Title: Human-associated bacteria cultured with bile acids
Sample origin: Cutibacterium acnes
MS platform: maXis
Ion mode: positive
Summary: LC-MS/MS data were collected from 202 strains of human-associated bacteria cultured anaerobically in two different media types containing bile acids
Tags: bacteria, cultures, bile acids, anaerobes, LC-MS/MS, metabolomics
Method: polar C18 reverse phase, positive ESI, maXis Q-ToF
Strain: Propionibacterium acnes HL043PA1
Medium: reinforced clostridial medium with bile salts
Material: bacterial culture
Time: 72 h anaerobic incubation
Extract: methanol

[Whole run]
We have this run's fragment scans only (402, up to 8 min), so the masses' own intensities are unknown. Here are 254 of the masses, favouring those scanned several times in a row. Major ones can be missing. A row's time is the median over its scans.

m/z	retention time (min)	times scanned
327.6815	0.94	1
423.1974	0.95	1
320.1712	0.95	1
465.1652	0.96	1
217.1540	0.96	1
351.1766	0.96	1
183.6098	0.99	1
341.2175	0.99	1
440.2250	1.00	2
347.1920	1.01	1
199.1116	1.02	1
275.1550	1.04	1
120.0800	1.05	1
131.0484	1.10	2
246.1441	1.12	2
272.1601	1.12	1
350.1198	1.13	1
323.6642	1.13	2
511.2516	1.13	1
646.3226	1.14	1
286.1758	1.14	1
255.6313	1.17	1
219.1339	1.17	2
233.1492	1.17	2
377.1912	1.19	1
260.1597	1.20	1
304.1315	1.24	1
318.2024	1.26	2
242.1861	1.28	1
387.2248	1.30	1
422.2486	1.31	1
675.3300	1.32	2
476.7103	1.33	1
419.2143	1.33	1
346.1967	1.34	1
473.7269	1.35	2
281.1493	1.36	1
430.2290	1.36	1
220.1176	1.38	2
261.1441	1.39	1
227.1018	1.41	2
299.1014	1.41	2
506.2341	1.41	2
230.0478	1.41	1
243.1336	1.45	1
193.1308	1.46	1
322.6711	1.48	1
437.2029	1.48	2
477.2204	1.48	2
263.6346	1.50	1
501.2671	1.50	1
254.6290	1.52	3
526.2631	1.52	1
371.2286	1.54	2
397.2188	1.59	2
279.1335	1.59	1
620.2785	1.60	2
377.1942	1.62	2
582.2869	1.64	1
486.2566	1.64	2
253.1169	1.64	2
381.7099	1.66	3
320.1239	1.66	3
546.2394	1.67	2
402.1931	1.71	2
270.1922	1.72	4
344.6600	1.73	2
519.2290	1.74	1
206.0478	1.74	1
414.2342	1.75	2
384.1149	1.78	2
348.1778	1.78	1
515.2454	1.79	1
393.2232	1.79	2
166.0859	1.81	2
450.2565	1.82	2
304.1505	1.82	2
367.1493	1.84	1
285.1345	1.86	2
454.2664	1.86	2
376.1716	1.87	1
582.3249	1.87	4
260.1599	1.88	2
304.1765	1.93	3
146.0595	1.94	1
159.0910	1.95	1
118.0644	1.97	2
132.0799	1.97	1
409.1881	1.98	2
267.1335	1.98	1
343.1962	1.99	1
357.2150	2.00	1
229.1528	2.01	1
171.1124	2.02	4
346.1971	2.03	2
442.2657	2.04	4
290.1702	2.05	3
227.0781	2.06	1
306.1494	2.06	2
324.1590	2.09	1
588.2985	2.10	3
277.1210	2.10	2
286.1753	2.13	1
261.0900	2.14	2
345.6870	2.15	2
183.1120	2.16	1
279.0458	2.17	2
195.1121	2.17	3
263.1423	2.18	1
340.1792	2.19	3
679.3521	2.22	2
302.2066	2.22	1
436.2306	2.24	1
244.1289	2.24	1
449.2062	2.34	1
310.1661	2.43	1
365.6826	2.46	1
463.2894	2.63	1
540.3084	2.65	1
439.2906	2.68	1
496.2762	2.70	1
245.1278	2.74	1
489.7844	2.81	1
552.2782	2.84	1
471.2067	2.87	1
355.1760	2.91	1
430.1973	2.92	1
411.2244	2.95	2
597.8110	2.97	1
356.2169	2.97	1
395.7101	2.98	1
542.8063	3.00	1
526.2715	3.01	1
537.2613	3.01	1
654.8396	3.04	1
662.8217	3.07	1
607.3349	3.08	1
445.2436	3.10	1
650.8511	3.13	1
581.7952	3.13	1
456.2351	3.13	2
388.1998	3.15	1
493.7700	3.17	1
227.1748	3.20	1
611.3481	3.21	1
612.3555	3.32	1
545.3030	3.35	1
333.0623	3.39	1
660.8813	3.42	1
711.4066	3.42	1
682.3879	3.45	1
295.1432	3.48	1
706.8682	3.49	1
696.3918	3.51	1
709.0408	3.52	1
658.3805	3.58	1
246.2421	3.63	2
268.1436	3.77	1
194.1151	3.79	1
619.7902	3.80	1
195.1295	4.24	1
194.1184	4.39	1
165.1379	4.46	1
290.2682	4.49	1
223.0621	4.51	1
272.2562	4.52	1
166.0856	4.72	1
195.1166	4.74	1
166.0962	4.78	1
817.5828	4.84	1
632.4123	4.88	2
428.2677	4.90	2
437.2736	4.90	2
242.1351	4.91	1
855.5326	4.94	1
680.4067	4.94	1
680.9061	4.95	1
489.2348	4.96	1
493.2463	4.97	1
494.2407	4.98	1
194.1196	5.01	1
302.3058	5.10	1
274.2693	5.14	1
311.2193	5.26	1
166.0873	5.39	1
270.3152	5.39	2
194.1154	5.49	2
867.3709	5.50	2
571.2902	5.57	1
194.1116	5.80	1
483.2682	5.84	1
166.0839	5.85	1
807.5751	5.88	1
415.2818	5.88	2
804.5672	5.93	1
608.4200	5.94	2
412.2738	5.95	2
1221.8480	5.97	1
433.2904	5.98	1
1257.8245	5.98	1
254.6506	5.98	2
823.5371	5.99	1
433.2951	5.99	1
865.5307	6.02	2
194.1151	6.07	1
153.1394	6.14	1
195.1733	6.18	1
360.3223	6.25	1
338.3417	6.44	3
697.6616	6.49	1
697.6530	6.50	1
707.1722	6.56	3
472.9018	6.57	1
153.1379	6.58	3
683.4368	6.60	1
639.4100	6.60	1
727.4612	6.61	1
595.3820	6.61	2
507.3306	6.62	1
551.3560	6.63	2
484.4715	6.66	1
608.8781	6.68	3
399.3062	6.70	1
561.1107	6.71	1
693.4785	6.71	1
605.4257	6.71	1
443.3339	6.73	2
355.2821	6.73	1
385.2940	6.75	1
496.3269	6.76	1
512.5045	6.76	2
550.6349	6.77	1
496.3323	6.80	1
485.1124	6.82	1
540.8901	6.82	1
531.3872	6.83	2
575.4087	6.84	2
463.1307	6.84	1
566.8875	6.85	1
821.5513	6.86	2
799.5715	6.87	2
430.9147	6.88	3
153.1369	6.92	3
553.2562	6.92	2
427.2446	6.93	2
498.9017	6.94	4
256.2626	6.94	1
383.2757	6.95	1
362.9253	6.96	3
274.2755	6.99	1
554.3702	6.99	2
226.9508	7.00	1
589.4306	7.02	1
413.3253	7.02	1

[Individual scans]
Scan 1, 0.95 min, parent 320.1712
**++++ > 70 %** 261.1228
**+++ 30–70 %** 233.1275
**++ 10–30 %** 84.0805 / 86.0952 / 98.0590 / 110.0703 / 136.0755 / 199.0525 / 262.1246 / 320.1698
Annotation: [M+H]+ of C15H21N5O3; a weak lead is N=C(N)NCCCC1NC(=O)C(Cc2ccc(O)cc2)NC1=O or something close to it. Confidence 0.61.
Peak assignments: m/z 84.0805 C5H10N+; m/z 110.0703 C5H8N3+; m/z 136.0755 C8H10NO+; m/z 233.1275 C13H17N2O2+; m/z 261.1228 C14H17N2O3+; m/z 320.1698 precursor

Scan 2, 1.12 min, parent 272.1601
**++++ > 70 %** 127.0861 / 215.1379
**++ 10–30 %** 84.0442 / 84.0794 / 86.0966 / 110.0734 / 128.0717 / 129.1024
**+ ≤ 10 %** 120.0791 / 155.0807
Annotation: [M+H]+ of C12H21N3O4; a weak lead is Gly-Pro-Val, CC(C)C(NC(=O)C1CCCN1C(=O)CN)C(=O)O or something close to it. Confidence 0.63.
Peak assignments: m/z 84.0442 C4H6NO+; m/z 86.0966 C5H12N+; m/z 127.0861 C6H11N2O+; m/z 129.1024 C6H13N2O+; m/z 155.0807 C7H11N2O2+; m/z 215.1379 C10H19N2O3+

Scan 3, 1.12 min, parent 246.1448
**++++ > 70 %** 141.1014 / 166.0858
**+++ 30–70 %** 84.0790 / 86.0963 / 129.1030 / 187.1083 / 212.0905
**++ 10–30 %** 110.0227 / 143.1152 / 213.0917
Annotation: [M+H]+ of C10H19N3O4; a weak lead is Asn-Leu, CC(C)CC(NC(=O)C(N)CC(N)=O)C(=O)O or something close to it. Confidence 0.51. Class: Carboxylic acids and derivatives.
Peak assignments: m/z 86.0963 C5H12N+; m/z 110.0227 C5H4NO2+; m/z 129.1030 C6H13N2O+; m/z 141.1014 C7H13N2O+; m/z 166.0858 C9H12NO2+; m/z 187.1083 C8H15N2O3+
Ranked candidates for C10H19N3O4 [M+H]+: Asn-Leu, CC(C)CC(NC(=O)C(N)CC(N)=O)C(=O)O, p=0.40; Asparaginyl-Isoleucine, CCC(C)C(NC(=O)C(N)CC(N)=O)C(=O)O, p=0.05; other, p=0.55

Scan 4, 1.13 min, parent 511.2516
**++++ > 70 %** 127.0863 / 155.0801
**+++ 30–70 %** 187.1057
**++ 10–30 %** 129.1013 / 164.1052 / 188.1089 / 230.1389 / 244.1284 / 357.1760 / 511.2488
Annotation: [M+H]+ of C22H34N6O8; a weak lead is CC(NC(=O)C1CCCN1C(=O)CNC(=O)C1CC(O)CN1C(=O)C1CCCN1C(=O)CN)C(=O)O or something close to it. Confidence 0.66.
Peak assignments: m/z 127.0863 C6H11N2O+; m/z 129.1013 C6H13N2O+; m/z 155.0801 C5H9N5O+•; m/z 244.1284 C10H18N3O4+; m/z 357.1760 C15H25N4O6+; m/z 511.2488 precursor

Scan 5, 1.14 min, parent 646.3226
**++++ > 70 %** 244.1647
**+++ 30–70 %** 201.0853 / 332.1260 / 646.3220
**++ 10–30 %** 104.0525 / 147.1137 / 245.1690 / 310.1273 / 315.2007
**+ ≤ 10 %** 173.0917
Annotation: [M+H]+ of C27H47N7O9S; a weak lead is CSCCC(NC(=O)C(C)NC(=O)C(N)CCC(=O)O)C(=O)NC(C)C(=O)N1CCCC1C(=O)NC(CCCCN)C(=O)O or something close to it. Confidence 0.69. Class: Polypeptides.
Peak assignments: m/z 104.0525 C4H10NS+; m/z 147.1137 C6H15N2O2+; m/z 173.0917 C7H13N2O3+; m/z 201.0853 C6H11N5O3+•; m/z 244.1647 C11H22N3O3+; m/z 646.3220 precursor

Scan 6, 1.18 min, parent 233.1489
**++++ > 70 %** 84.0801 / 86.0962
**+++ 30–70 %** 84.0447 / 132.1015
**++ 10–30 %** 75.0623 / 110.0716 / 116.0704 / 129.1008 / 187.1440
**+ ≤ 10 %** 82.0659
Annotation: Likely formula C10H20N2O4 ([M+H]+, ion C10H21N2O4+). Confidence 0.80.
Peak assignments: m/z 82.0659 C5H8N+; m/z 84.0447 C4H6NO+; m/z 84.0801 C5H10N+; m/z 86.0962 C5H12N+; m/z 116.0704 C5H10NO2+; m/z 132.1015 C6H14NO2+; m/z 187.1440 C9H19N2O2+

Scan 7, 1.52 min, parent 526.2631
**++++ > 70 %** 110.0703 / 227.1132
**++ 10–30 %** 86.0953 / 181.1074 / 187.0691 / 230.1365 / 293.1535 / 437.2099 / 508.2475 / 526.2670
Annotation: [M+H]+ of C22H35N7O8; a weak lead is CC(C)CC(NC(=O)CNC(=O)C(N)CCC(=O)O)C(=O)NC(Cc1cnc[nH]1)C(=O)NC(C)C(=O)O or something close to it. Confidence 0.51. Class: Polypeptides.
Peak assignments: m/z 110.0703 C5H8N3+; m/z 187.0691 C5H9N5O3+•; m/z 230.1365 C7H16N7O2+; m/z 526.2670 precursor
Ranked candidates for C22H35N7O8 [M+H]+: CC(C)CC(NC(=O)CNC(=O)C(N)CCC(=O)O)C(=O)NC(Cc1cnc[nH]1)C(=O)NC(C)C(=O)O, p=0.13; other, p=0.87

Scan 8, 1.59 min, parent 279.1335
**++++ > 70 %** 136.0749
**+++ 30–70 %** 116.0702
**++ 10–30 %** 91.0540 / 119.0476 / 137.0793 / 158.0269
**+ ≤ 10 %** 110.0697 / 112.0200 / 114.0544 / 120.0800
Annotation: tyrosyl-proline, NC(Cc1ccc(O)cc1)C(=O)N1CCCC1C(=O)O or a close isomer (C14H18N2O4, [M+H]+). Confidence 0.94. Class: Carboxylic acids and derivatives.
Peak assignments: m/z 91.0540 C7H7+; m/z 114.0544 C5H8NO2+; m/z 116.0702 C5H10NO2+; m/z 120.0800 C8H10N+; m/z 136.0749 C8H10NO+

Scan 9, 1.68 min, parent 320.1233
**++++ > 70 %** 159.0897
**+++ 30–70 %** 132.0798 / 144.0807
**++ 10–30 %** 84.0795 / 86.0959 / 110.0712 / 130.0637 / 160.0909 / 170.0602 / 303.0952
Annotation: Likely Tryptophyl-Aspartate, NC(Cc1c[nH]c2ccccc12)C(=O)NC(CC(=O)O)C(=O)O or a close isomer (C15H17N3O5, [M+H]+). Confidence 0.72. Class: Carboxylic acids and derivatives.
Peak assignments: m/z 86.0959 C5H12N+; m/z 110.0712 C5H8N3+; m/z 132.0798 C9H10N+; m/z 144.0807 C10H10N+; m/z 170.0602 C11H8NO+

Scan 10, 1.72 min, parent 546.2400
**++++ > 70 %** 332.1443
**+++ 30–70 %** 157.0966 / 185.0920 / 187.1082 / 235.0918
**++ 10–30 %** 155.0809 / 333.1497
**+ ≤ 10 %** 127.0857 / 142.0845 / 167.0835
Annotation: Likely formula C22H35N5O11 ([M+H]+, ion C22H36N5O11+). Confidence 0.93. Class: Polypeptides.
Peak assignments: m/z 127.0857 C6H11N2O+; m/z 155.0809 C7H11N2O2+; m/z 157.0966 C7H13N2O2+; m/z 185.0920 C8H13N2O3+; m/z 187.1082 C8H15N2O3+; m/z 235.0918 C8H15N2O6+; m/z 332.1443 C13H22N3O7+
Ranked candidates for C22H35N5O11 [M+H]+: CC(C)C(NC(=O)C(N)CC(=O)O)C(=O)N1CCCC1C(=O)NC(CO)C(=O)NC(CCC(=O)O)C(=O)O (in silico), p=0.22; other, p=0.78

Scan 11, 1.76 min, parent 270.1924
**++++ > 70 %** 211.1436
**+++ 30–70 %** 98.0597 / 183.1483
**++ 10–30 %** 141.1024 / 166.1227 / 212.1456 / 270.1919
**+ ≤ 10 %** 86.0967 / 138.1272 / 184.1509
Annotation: Likely formula C12H23N5O2 ([M+H]+, ion C12H24N5O2+). Confidence 0.97. Class: Carboxylic acids and derivatives.
Peak assignments: m/z 86.0967 C5H12N+; m/z 98.0597 C5H8NO+; m/z 138.1272 C9H16N+; m/z 141.1024 C7H13N2O+; m/z 166.1227 C10H16NO+; m/z 183.1483 C10H19N2O+; m/z 211.1436 C11H19N2O2+; m/z 270.1919 precursor
Ranked candidates for C12H23N5O2 [M+H]+: cyclo(L-Leu-Arg), CC(C)CC1NC(=O)C(CCCNC(=N)N)NC1=O, p=0.44; CCC(C)C1NC(=O)C(CCCNC(=N)N)NC1=O (in silico), p=0.07; other, p=0.49

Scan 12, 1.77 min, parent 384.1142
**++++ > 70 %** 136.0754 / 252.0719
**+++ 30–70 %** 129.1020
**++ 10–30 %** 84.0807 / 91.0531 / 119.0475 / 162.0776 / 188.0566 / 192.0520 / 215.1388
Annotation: [M+H]+ of C14H17N5O8, probably S-N6-succinyladenosine, O=C(O)CC(Nc1ncnc2c1ncn2C1OC(CO)C(O)C1O)C(=O)O. Confidence 0.79. Class: Purine nucleosides.
Peak assignments: m/z 84.0807 C5H10N+; m/z 119.0475 C6H5N3+•; m/z 129.1020 C6H13N2O+; m/z 136.0754 C8H10NO+; m/z 162.0776 C7H8N5+; m/z 188.0566 C8H6N5O+; m/z 192.0520 C7H6N5O2+
Ranked candidates for C14H17N5O8 [M+H]+: S-N6-succinyladenosine, O=C(O)CC(Nc1ncnc2c1ncn2C1OC(CO)C(O)C1O)C(=O)O, p=0.79; other, p=0.21

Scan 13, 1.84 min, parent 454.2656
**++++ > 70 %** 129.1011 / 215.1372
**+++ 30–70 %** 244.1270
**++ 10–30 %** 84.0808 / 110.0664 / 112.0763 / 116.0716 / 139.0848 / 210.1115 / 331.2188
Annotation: Likely formula C21H35N5O6 ([M+H]+, ion C21H36N5O6+). Confidence 0.91. Class: Polypeptides. This scan alone may not settle the call.
Peak assignments: m/z 84.0808 C5H10N+; m/z 112.0763 C6H10NO+; m/z 139.0848 C5H9N5+•; m/z 210.1115 C11H16NO3+
Ranked candidates for C21H35N5O6 [M+H]+: CC(C)C(NC(=O)C1CCCN1C(=O)C(CCCCN)NC(=O)C1CCC(=O)N1)C(=O)O (in silico), p=0.20; other, p=0.80

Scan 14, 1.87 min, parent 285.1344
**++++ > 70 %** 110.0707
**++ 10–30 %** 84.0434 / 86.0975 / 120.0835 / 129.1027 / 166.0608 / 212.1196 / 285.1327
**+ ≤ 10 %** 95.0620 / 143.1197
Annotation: [M+H]+ of C15H16N4O2; a weak lead is CYCLO(-HIS-PHE), O=C1NC(Cc2cnc[nH]2)C(=O)NC1Cc1ccccc1 or something close to it. Confidence 0.58. Class: Carboxylic acids and derivatives.
Peak assignments: m/z 110.0707 C5H8N3+; m/z 166.0608 C7H8N3O2+; m/z 285.1327 precursor

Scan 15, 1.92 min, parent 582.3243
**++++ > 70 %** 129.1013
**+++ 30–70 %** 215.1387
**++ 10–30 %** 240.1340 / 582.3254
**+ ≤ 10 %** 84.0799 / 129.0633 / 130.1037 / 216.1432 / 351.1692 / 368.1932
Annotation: Likely formula C26H43N7O8 ([M+H]+, ion C26H44N7O8+). Confidence 0.97. Class: Polypeptides.
Peak assignments: m/z 84.0799 C5H10N+; m/z 215.1387 C10H19N2O3+; m/z 240.1340 C11H18N3O3+; m/z 368.1932 C16H26N5O5+; m/z 582.3254 precursor

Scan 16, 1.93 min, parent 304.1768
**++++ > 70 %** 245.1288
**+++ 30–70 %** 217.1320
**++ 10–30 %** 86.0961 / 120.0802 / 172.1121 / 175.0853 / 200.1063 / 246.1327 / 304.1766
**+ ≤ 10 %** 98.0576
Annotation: Likely N=C(N)NCCCC1NC(=O)C(Cc2ccccc2)NC1=O or a close isomer (C15H21N5O2, [M+H]+). Confidence 0.76. Class: Carboxylic acids and derivatives.
Peak assignments: m/z 86.0961 C5H12N+; m/z 120.0802 C8H10N+; m/z 172.1121 C12H14N+; m/z 175.0853 C8H9N5+•; m/z 200.1063 C13H14NO+; m/z 217.1320 C11H15N5+•; m/z 245.1288 C14H17N2O2+; m/z 304.1766 precursor

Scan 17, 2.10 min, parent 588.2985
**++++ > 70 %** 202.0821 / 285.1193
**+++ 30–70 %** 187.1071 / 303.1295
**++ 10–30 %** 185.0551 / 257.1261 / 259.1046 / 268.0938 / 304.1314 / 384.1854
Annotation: Likely formula C24H41N7O10 ([M+H]+, ion C24H42N7O10+). Confidence 0.95. Class: Carboxylic acids and derivatives.
Peak assignments: m/z 185.0551 C7H9N2O4+; m/z 187.1071 C8H15N2O3+; m/z 202.0821 C7H12N3O4+; m/z 259.1046 C9H15N4O5+

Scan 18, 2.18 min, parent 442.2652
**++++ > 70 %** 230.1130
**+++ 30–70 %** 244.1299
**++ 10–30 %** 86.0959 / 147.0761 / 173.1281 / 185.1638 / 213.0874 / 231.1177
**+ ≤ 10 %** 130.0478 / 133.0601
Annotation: Likely formula C20H35N5O6 ([M+H]+, ion C20H36N5O6+). Confidence 0.94.
Peak assignments: m/z 86.0959 C5H12N+; m/z 133.0601 C4H9N2O3+; m/z 147.0761 C5H11N2O3+; m/z 173.1281 C8H17N2O2+; m/z 213.0874 C9H13N2O4+; m/z 230.1130 C9H16N3O4+; m/z 244.1299 C10H18N3O4+
Ranked candidates for C20H35N5O6 [M+H]+: CCC(C)C(N)C(=O)NC(C(=O)N1CCCC1C(=O)NC(CC(N)=O)C(=O)O)C(C)C (in silico), p=0.08; CC(C)CC(N)C(=O)NC(C(=O)N1CCCC1C(=O)NC(CC(N)=O)C(=O)O)C(C)C (in silico), p=0.04; other, p=0.88

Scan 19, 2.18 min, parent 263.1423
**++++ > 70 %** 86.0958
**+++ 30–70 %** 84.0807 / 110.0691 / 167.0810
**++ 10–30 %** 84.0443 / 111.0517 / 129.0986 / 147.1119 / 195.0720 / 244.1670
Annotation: [M+H]+ of C11H22N2O3S; a weak lead is H-Ile-Met-OH, CCC(C)C(N)C(=O)NC(CCSC)C(=O)O or something close to it. Confidence 0.56. Class: Carboxylic acids and derivatives.
Peak assignments: m/z 84.0443 C4H6NO+; m/z 84.0807 C5H10N+; m/z 86.0958 C5H12N+; m/z 147.1119 C6H15N2O2+; m/z 167.0810 C8H11N2O2+; m/z 195.0720 C10H13NOS+•
Ranked candidates for C11H22N2O3S [M+H]+: H-Ile-Met-OH, CCC(C)C(N)C(=O)NC(CCSC)C(=O)O, p=0.14; Leu-met, CSCCC(NC(=O)C(N)CC(C)C)C(=O)O, p=0.05; CCCCC(N)C(=O)NC(CCSC)C(=O)O, p=0.04; other, p=0.77

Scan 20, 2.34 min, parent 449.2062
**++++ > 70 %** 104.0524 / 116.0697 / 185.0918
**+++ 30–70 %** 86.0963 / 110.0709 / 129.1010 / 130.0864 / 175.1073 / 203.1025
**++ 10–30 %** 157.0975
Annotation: [M+H]+ of C18H32N4O7S; a weak lead is CSCCC(NC(=O)C(NC(=O)C(N)C(C)O)C(C)O)C(=O)N1CCCC1C(=O)O or something close to it. Confidence 0.56. Class: Carboxylic acids and derivatives.
Peak assignments: m/z 86.0963 C5H12N+; m/z 104.0524 C4H10NS+; m/z 110.0709 C5H8N3+; m/z 116.0697 C5H10NO2+; m/z 130.0864 C6H12NO2+; m/z 157.0975 C7H13N2O2+; m/z 175.1073 C7H15N2O3+; m/z 185.0918 C8H13N2O3+; m/z 203.1025 C8H15N2O4+

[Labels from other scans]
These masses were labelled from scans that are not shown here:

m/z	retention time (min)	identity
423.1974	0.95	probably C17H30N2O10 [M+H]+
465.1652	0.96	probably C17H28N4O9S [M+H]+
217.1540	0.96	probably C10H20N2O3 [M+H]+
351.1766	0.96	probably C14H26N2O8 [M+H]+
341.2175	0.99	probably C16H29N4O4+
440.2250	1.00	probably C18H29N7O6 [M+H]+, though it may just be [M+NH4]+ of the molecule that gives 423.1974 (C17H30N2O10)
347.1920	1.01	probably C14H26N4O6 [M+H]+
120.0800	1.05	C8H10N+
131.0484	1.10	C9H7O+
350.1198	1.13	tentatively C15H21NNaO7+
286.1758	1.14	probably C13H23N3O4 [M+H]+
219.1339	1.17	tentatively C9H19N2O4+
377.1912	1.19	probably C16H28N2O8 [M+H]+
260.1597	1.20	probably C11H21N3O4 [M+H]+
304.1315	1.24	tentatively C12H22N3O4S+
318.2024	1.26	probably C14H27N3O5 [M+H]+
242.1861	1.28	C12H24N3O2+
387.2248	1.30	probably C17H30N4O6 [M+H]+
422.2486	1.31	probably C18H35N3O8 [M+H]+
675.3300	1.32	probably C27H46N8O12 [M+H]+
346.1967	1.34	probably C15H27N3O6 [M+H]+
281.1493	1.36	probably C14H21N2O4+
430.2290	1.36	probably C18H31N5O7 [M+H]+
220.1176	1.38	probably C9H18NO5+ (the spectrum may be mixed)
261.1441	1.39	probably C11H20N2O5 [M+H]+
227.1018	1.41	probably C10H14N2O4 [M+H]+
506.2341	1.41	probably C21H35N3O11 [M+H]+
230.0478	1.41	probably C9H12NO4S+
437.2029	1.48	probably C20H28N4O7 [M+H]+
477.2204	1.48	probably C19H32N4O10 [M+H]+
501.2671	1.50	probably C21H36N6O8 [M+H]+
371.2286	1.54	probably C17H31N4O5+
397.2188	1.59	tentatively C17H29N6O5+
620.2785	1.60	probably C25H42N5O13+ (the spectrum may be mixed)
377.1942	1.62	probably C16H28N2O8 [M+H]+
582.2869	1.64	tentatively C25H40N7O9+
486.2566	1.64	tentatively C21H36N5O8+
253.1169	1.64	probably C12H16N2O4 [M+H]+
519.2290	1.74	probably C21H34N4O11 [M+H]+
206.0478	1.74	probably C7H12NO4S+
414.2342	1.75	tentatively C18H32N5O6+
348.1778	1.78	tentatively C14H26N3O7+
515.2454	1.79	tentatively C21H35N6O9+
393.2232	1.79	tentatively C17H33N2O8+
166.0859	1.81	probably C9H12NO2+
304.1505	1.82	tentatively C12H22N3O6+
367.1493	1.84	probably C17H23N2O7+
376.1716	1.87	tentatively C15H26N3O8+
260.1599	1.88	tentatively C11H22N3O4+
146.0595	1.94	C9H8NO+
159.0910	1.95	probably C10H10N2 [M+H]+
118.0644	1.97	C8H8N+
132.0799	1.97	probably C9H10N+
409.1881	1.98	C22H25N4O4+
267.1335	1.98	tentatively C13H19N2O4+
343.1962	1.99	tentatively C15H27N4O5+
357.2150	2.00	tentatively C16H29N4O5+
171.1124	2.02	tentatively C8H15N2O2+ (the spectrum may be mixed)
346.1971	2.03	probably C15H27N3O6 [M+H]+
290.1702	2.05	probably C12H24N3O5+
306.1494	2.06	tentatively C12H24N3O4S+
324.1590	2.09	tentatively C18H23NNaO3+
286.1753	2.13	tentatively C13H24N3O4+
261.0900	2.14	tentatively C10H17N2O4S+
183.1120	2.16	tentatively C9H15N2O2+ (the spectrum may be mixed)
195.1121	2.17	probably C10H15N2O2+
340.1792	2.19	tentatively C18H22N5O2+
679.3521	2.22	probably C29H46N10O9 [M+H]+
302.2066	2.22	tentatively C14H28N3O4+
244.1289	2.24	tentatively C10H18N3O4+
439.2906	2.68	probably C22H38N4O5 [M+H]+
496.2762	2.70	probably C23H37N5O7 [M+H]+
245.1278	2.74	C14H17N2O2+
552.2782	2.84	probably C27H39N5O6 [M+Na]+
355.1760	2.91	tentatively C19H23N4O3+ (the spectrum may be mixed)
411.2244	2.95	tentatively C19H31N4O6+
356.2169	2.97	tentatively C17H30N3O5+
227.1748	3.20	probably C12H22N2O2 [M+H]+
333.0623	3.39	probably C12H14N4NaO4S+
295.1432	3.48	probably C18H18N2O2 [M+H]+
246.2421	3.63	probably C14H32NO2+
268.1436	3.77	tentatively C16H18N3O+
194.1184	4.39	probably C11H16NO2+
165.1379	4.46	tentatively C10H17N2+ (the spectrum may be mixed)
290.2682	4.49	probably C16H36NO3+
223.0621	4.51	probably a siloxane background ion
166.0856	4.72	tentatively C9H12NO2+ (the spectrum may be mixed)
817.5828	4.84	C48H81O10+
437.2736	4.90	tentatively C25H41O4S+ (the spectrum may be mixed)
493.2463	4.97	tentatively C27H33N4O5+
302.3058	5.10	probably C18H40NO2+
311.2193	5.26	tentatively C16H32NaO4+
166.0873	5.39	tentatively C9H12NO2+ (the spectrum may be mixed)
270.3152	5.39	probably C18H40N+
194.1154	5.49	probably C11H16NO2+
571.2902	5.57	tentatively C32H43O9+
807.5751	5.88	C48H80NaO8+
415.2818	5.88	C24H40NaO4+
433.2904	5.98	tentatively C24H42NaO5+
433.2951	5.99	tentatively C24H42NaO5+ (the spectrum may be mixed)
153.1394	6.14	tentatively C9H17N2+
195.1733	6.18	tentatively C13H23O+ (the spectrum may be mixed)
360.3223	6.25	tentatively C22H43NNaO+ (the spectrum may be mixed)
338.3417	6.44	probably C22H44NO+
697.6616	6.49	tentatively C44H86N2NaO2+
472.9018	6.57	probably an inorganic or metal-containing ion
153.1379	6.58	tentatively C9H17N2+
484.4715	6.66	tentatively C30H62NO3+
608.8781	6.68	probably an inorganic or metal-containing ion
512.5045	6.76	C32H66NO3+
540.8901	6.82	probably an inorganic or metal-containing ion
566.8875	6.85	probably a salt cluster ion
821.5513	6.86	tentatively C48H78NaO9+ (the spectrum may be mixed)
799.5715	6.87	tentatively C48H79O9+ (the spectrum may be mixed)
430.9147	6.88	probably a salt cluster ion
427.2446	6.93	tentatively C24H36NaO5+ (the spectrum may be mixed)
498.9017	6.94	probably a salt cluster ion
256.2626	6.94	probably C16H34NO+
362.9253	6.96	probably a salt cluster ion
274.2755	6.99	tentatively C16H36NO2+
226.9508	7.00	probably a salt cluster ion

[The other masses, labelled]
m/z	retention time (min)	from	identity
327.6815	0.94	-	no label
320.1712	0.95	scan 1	tentatively N=C(N)NCCCC1NC(=O)C(Cc2ccc(O)cc2)NC1=O or an isomer, C15H21N5O3 [M+H]+
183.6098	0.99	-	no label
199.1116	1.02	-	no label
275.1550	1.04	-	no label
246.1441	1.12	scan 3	tentatively Asn-Leu or an isomer, C10H19N3O4 [M+H]+
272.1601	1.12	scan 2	tentatively Gly-Pro-Val or an isomer, C12H21N3O4 [M+H]+
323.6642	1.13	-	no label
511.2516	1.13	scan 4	tentatively CC(NC(=O)C1CCCN1C(=O)CNC(=O)C1CC(O)CN1C(=O)C1CCCN1C(=O)CN)C(=O)O or an isomer, C22H34N6O8 [M+H]+
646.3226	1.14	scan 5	tentatively CSCCC(NC(=O)C(C)NC(=O)C(N)CCC(=O)O)C(=O)NC(C)C(=O)N1CCCC1C(=O)NC(CCCCN)C(=O)O or an isomer, C27H47N7O9S [M+H]+
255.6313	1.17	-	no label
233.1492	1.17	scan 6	probably C10H20N2O4 [M+H]+
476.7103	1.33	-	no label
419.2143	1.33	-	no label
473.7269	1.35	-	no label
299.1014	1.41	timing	probably [M+K]+ of the molecule that gives 261.1441 (C11H20N2O5)
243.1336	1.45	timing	probably [M+H-H2O]+ of the molecule that gives 261.1441 (C11H20N2O5)
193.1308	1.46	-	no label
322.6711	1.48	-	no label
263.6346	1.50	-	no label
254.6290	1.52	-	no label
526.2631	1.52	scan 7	tentatively CC(C)CC(NC(=O)CNC(=O)C(N)CCC(=O)O)C(=O)NC(Cc1cnc[nH]1)C(=O)NC(C)C(=O)O or an isomer, C22H35N7O8 [M+H]+
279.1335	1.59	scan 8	tyrosyl-proline or an isomer, C14H18N2O4 [M+H]+
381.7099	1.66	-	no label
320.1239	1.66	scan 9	likely Tryptophyl-Aspartate or an isomer, C15H17N3O5 [M+H]+
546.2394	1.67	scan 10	probably C22H35N5O11 [M+H]+
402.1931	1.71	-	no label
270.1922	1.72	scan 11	probably C12H23N5O2 [M+H]+
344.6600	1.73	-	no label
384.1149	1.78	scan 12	likely S-N6-succinyladenosine, C14H17N5O8 [M+H]+
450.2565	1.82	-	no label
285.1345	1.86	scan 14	tentatively CYCLO(-HIS-PHE) or an isomer, C15H16N4O2 [M+H]+
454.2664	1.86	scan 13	probably C21H35N5O6 [M+H]+
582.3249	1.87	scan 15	probably C26H43N7O8 [M+H]+
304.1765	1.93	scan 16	likely N=C(N)NCCCC1NC(=O)C(Cc2ccccc2)NC1=O or an isomer, C15H21N5O2 [M+H]+
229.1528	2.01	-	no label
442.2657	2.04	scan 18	probably C20H35N5O6 [M+H]+
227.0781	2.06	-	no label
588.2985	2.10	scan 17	probably C24H41N7O10 [M+H]+
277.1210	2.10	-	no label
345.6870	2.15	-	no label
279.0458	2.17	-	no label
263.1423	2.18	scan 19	tentatively H-Ile-Met-OH or an isomer, C11H22N2O3S [M+H]+
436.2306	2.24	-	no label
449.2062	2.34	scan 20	tentatively CSCCC(NC(=O)C(NC(=O)C(N)C(C)O)C(C)O)C(=O)N1CCCC1C(=O)O or an isomer, C18H32N4O7S [M+H]+
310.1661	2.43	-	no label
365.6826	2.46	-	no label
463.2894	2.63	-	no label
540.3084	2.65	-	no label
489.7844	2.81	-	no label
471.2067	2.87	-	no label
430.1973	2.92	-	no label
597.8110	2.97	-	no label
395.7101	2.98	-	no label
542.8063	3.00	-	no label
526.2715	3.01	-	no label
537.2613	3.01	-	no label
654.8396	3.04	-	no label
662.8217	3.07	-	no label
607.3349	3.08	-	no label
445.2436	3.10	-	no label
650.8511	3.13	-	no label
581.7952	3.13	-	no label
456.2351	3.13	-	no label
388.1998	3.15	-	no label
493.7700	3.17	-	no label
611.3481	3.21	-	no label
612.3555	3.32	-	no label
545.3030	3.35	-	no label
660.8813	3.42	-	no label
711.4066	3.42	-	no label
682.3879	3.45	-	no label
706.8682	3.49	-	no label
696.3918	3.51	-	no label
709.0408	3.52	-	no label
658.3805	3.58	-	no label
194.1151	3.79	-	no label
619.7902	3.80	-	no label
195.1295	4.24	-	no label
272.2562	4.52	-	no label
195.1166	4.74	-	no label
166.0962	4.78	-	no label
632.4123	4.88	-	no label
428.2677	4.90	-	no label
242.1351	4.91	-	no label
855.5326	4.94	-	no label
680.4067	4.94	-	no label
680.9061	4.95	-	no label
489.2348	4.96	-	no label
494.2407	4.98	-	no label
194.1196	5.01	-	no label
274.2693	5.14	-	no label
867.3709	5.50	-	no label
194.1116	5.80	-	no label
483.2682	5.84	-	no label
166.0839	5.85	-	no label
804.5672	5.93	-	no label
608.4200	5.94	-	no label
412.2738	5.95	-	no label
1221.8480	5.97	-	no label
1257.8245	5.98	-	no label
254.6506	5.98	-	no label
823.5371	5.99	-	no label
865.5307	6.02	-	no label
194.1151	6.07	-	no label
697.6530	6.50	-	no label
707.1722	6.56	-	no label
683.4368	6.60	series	probably an ethoxylated polymer, in a series with steps of C2H4O
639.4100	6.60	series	probably an ethoxylated polymer, in a series with steps of C2H4O
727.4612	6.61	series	probably an ethoxylated polymer, in a series with steps of C2H4O
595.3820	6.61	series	probably an ethoxylated polymer, in a series with steps of C2H4O
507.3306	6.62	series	probably an ethoxylated polymer, in a series with steps of C2H4O
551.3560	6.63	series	probably an ethoxylated polymer, in a series with steps of C2H4O
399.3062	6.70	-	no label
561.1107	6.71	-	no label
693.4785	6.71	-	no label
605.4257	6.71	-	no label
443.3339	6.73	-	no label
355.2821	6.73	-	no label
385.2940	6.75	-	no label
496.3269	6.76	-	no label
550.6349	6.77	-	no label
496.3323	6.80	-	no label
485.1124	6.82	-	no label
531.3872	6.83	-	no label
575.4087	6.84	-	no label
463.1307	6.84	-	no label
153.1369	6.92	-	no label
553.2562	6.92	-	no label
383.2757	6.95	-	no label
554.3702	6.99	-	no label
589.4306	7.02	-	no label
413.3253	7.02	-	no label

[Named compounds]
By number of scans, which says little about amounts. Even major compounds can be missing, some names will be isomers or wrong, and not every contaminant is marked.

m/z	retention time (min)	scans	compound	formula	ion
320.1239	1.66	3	likely Tryptophyl-Aspartate or an isomer	C15H17N3O5	[M+H]+
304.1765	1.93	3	likely N=C(N)NCCCC1NC(=O)C(Cc2ccccc2)NC1=O or an isomer	C15H21N5O2	[M+H]+
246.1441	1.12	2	tentatively Asn-Leu or an isomer	C10H19N3O4	[M+H]+
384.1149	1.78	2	likely S-N6-succinyladenosine	C14H17N5O8	[M+H]+
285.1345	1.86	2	tentatively CYCLO(-HIS-PHE) or an isomer	C15H16N4O2	[M+H]+
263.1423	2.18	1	tentatively H-Ile-Met-OH or an isomer	C11H22N2O3S	[M+H]+
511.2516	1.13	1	tentatively CC(NC(=O)C1CCCN1C(=O)CNC(=O)C1CC(O)CN1C(=O)C1CCCN1C(=O)CN)C(=O)O or an isomer	C22H34N6O8	[M+H]+
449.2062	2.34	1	tentatively CSCCC(NC(=O)C(NC(=O)C(N)C(C)O)C(C)O)C(=O)N1CCCC1C(=O)O or an isomer	C18H32N4O7S	[M+H]+
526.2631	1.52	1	tentatively CC(C)CC(NC(=O)CNC(=O)C(N)CCC(=O)O)C(=O)NC(Cc1cnc[nH]1)C(=O)NC(C)C(=O)O or an isomer	C22H35N7O8	[M+H]+
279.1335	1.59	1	tyrosyl-proline or an isomer	C14H18N2O4	[M+H]+
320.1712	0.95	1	tentatively N=C(N)NCCCC1NC(=O)C(Cc2ccc(O)cc2)NC1=O or an isomer	C15H21N5O3	[M+H]+
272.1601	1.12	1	tentatively Gly-Pro-Val or an isomer	C12H21N3O4	[M+H]+
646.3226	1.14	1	tentatively CSCCC(NC(=O)C(C)NC(=O)C(N)CCC(=O)O)C(=O)NC(C)C(=O)N1CCCC1C(=O)NC(CCCCN)C(=O)O or an isomer	C27H47N7O9S	[M+H]+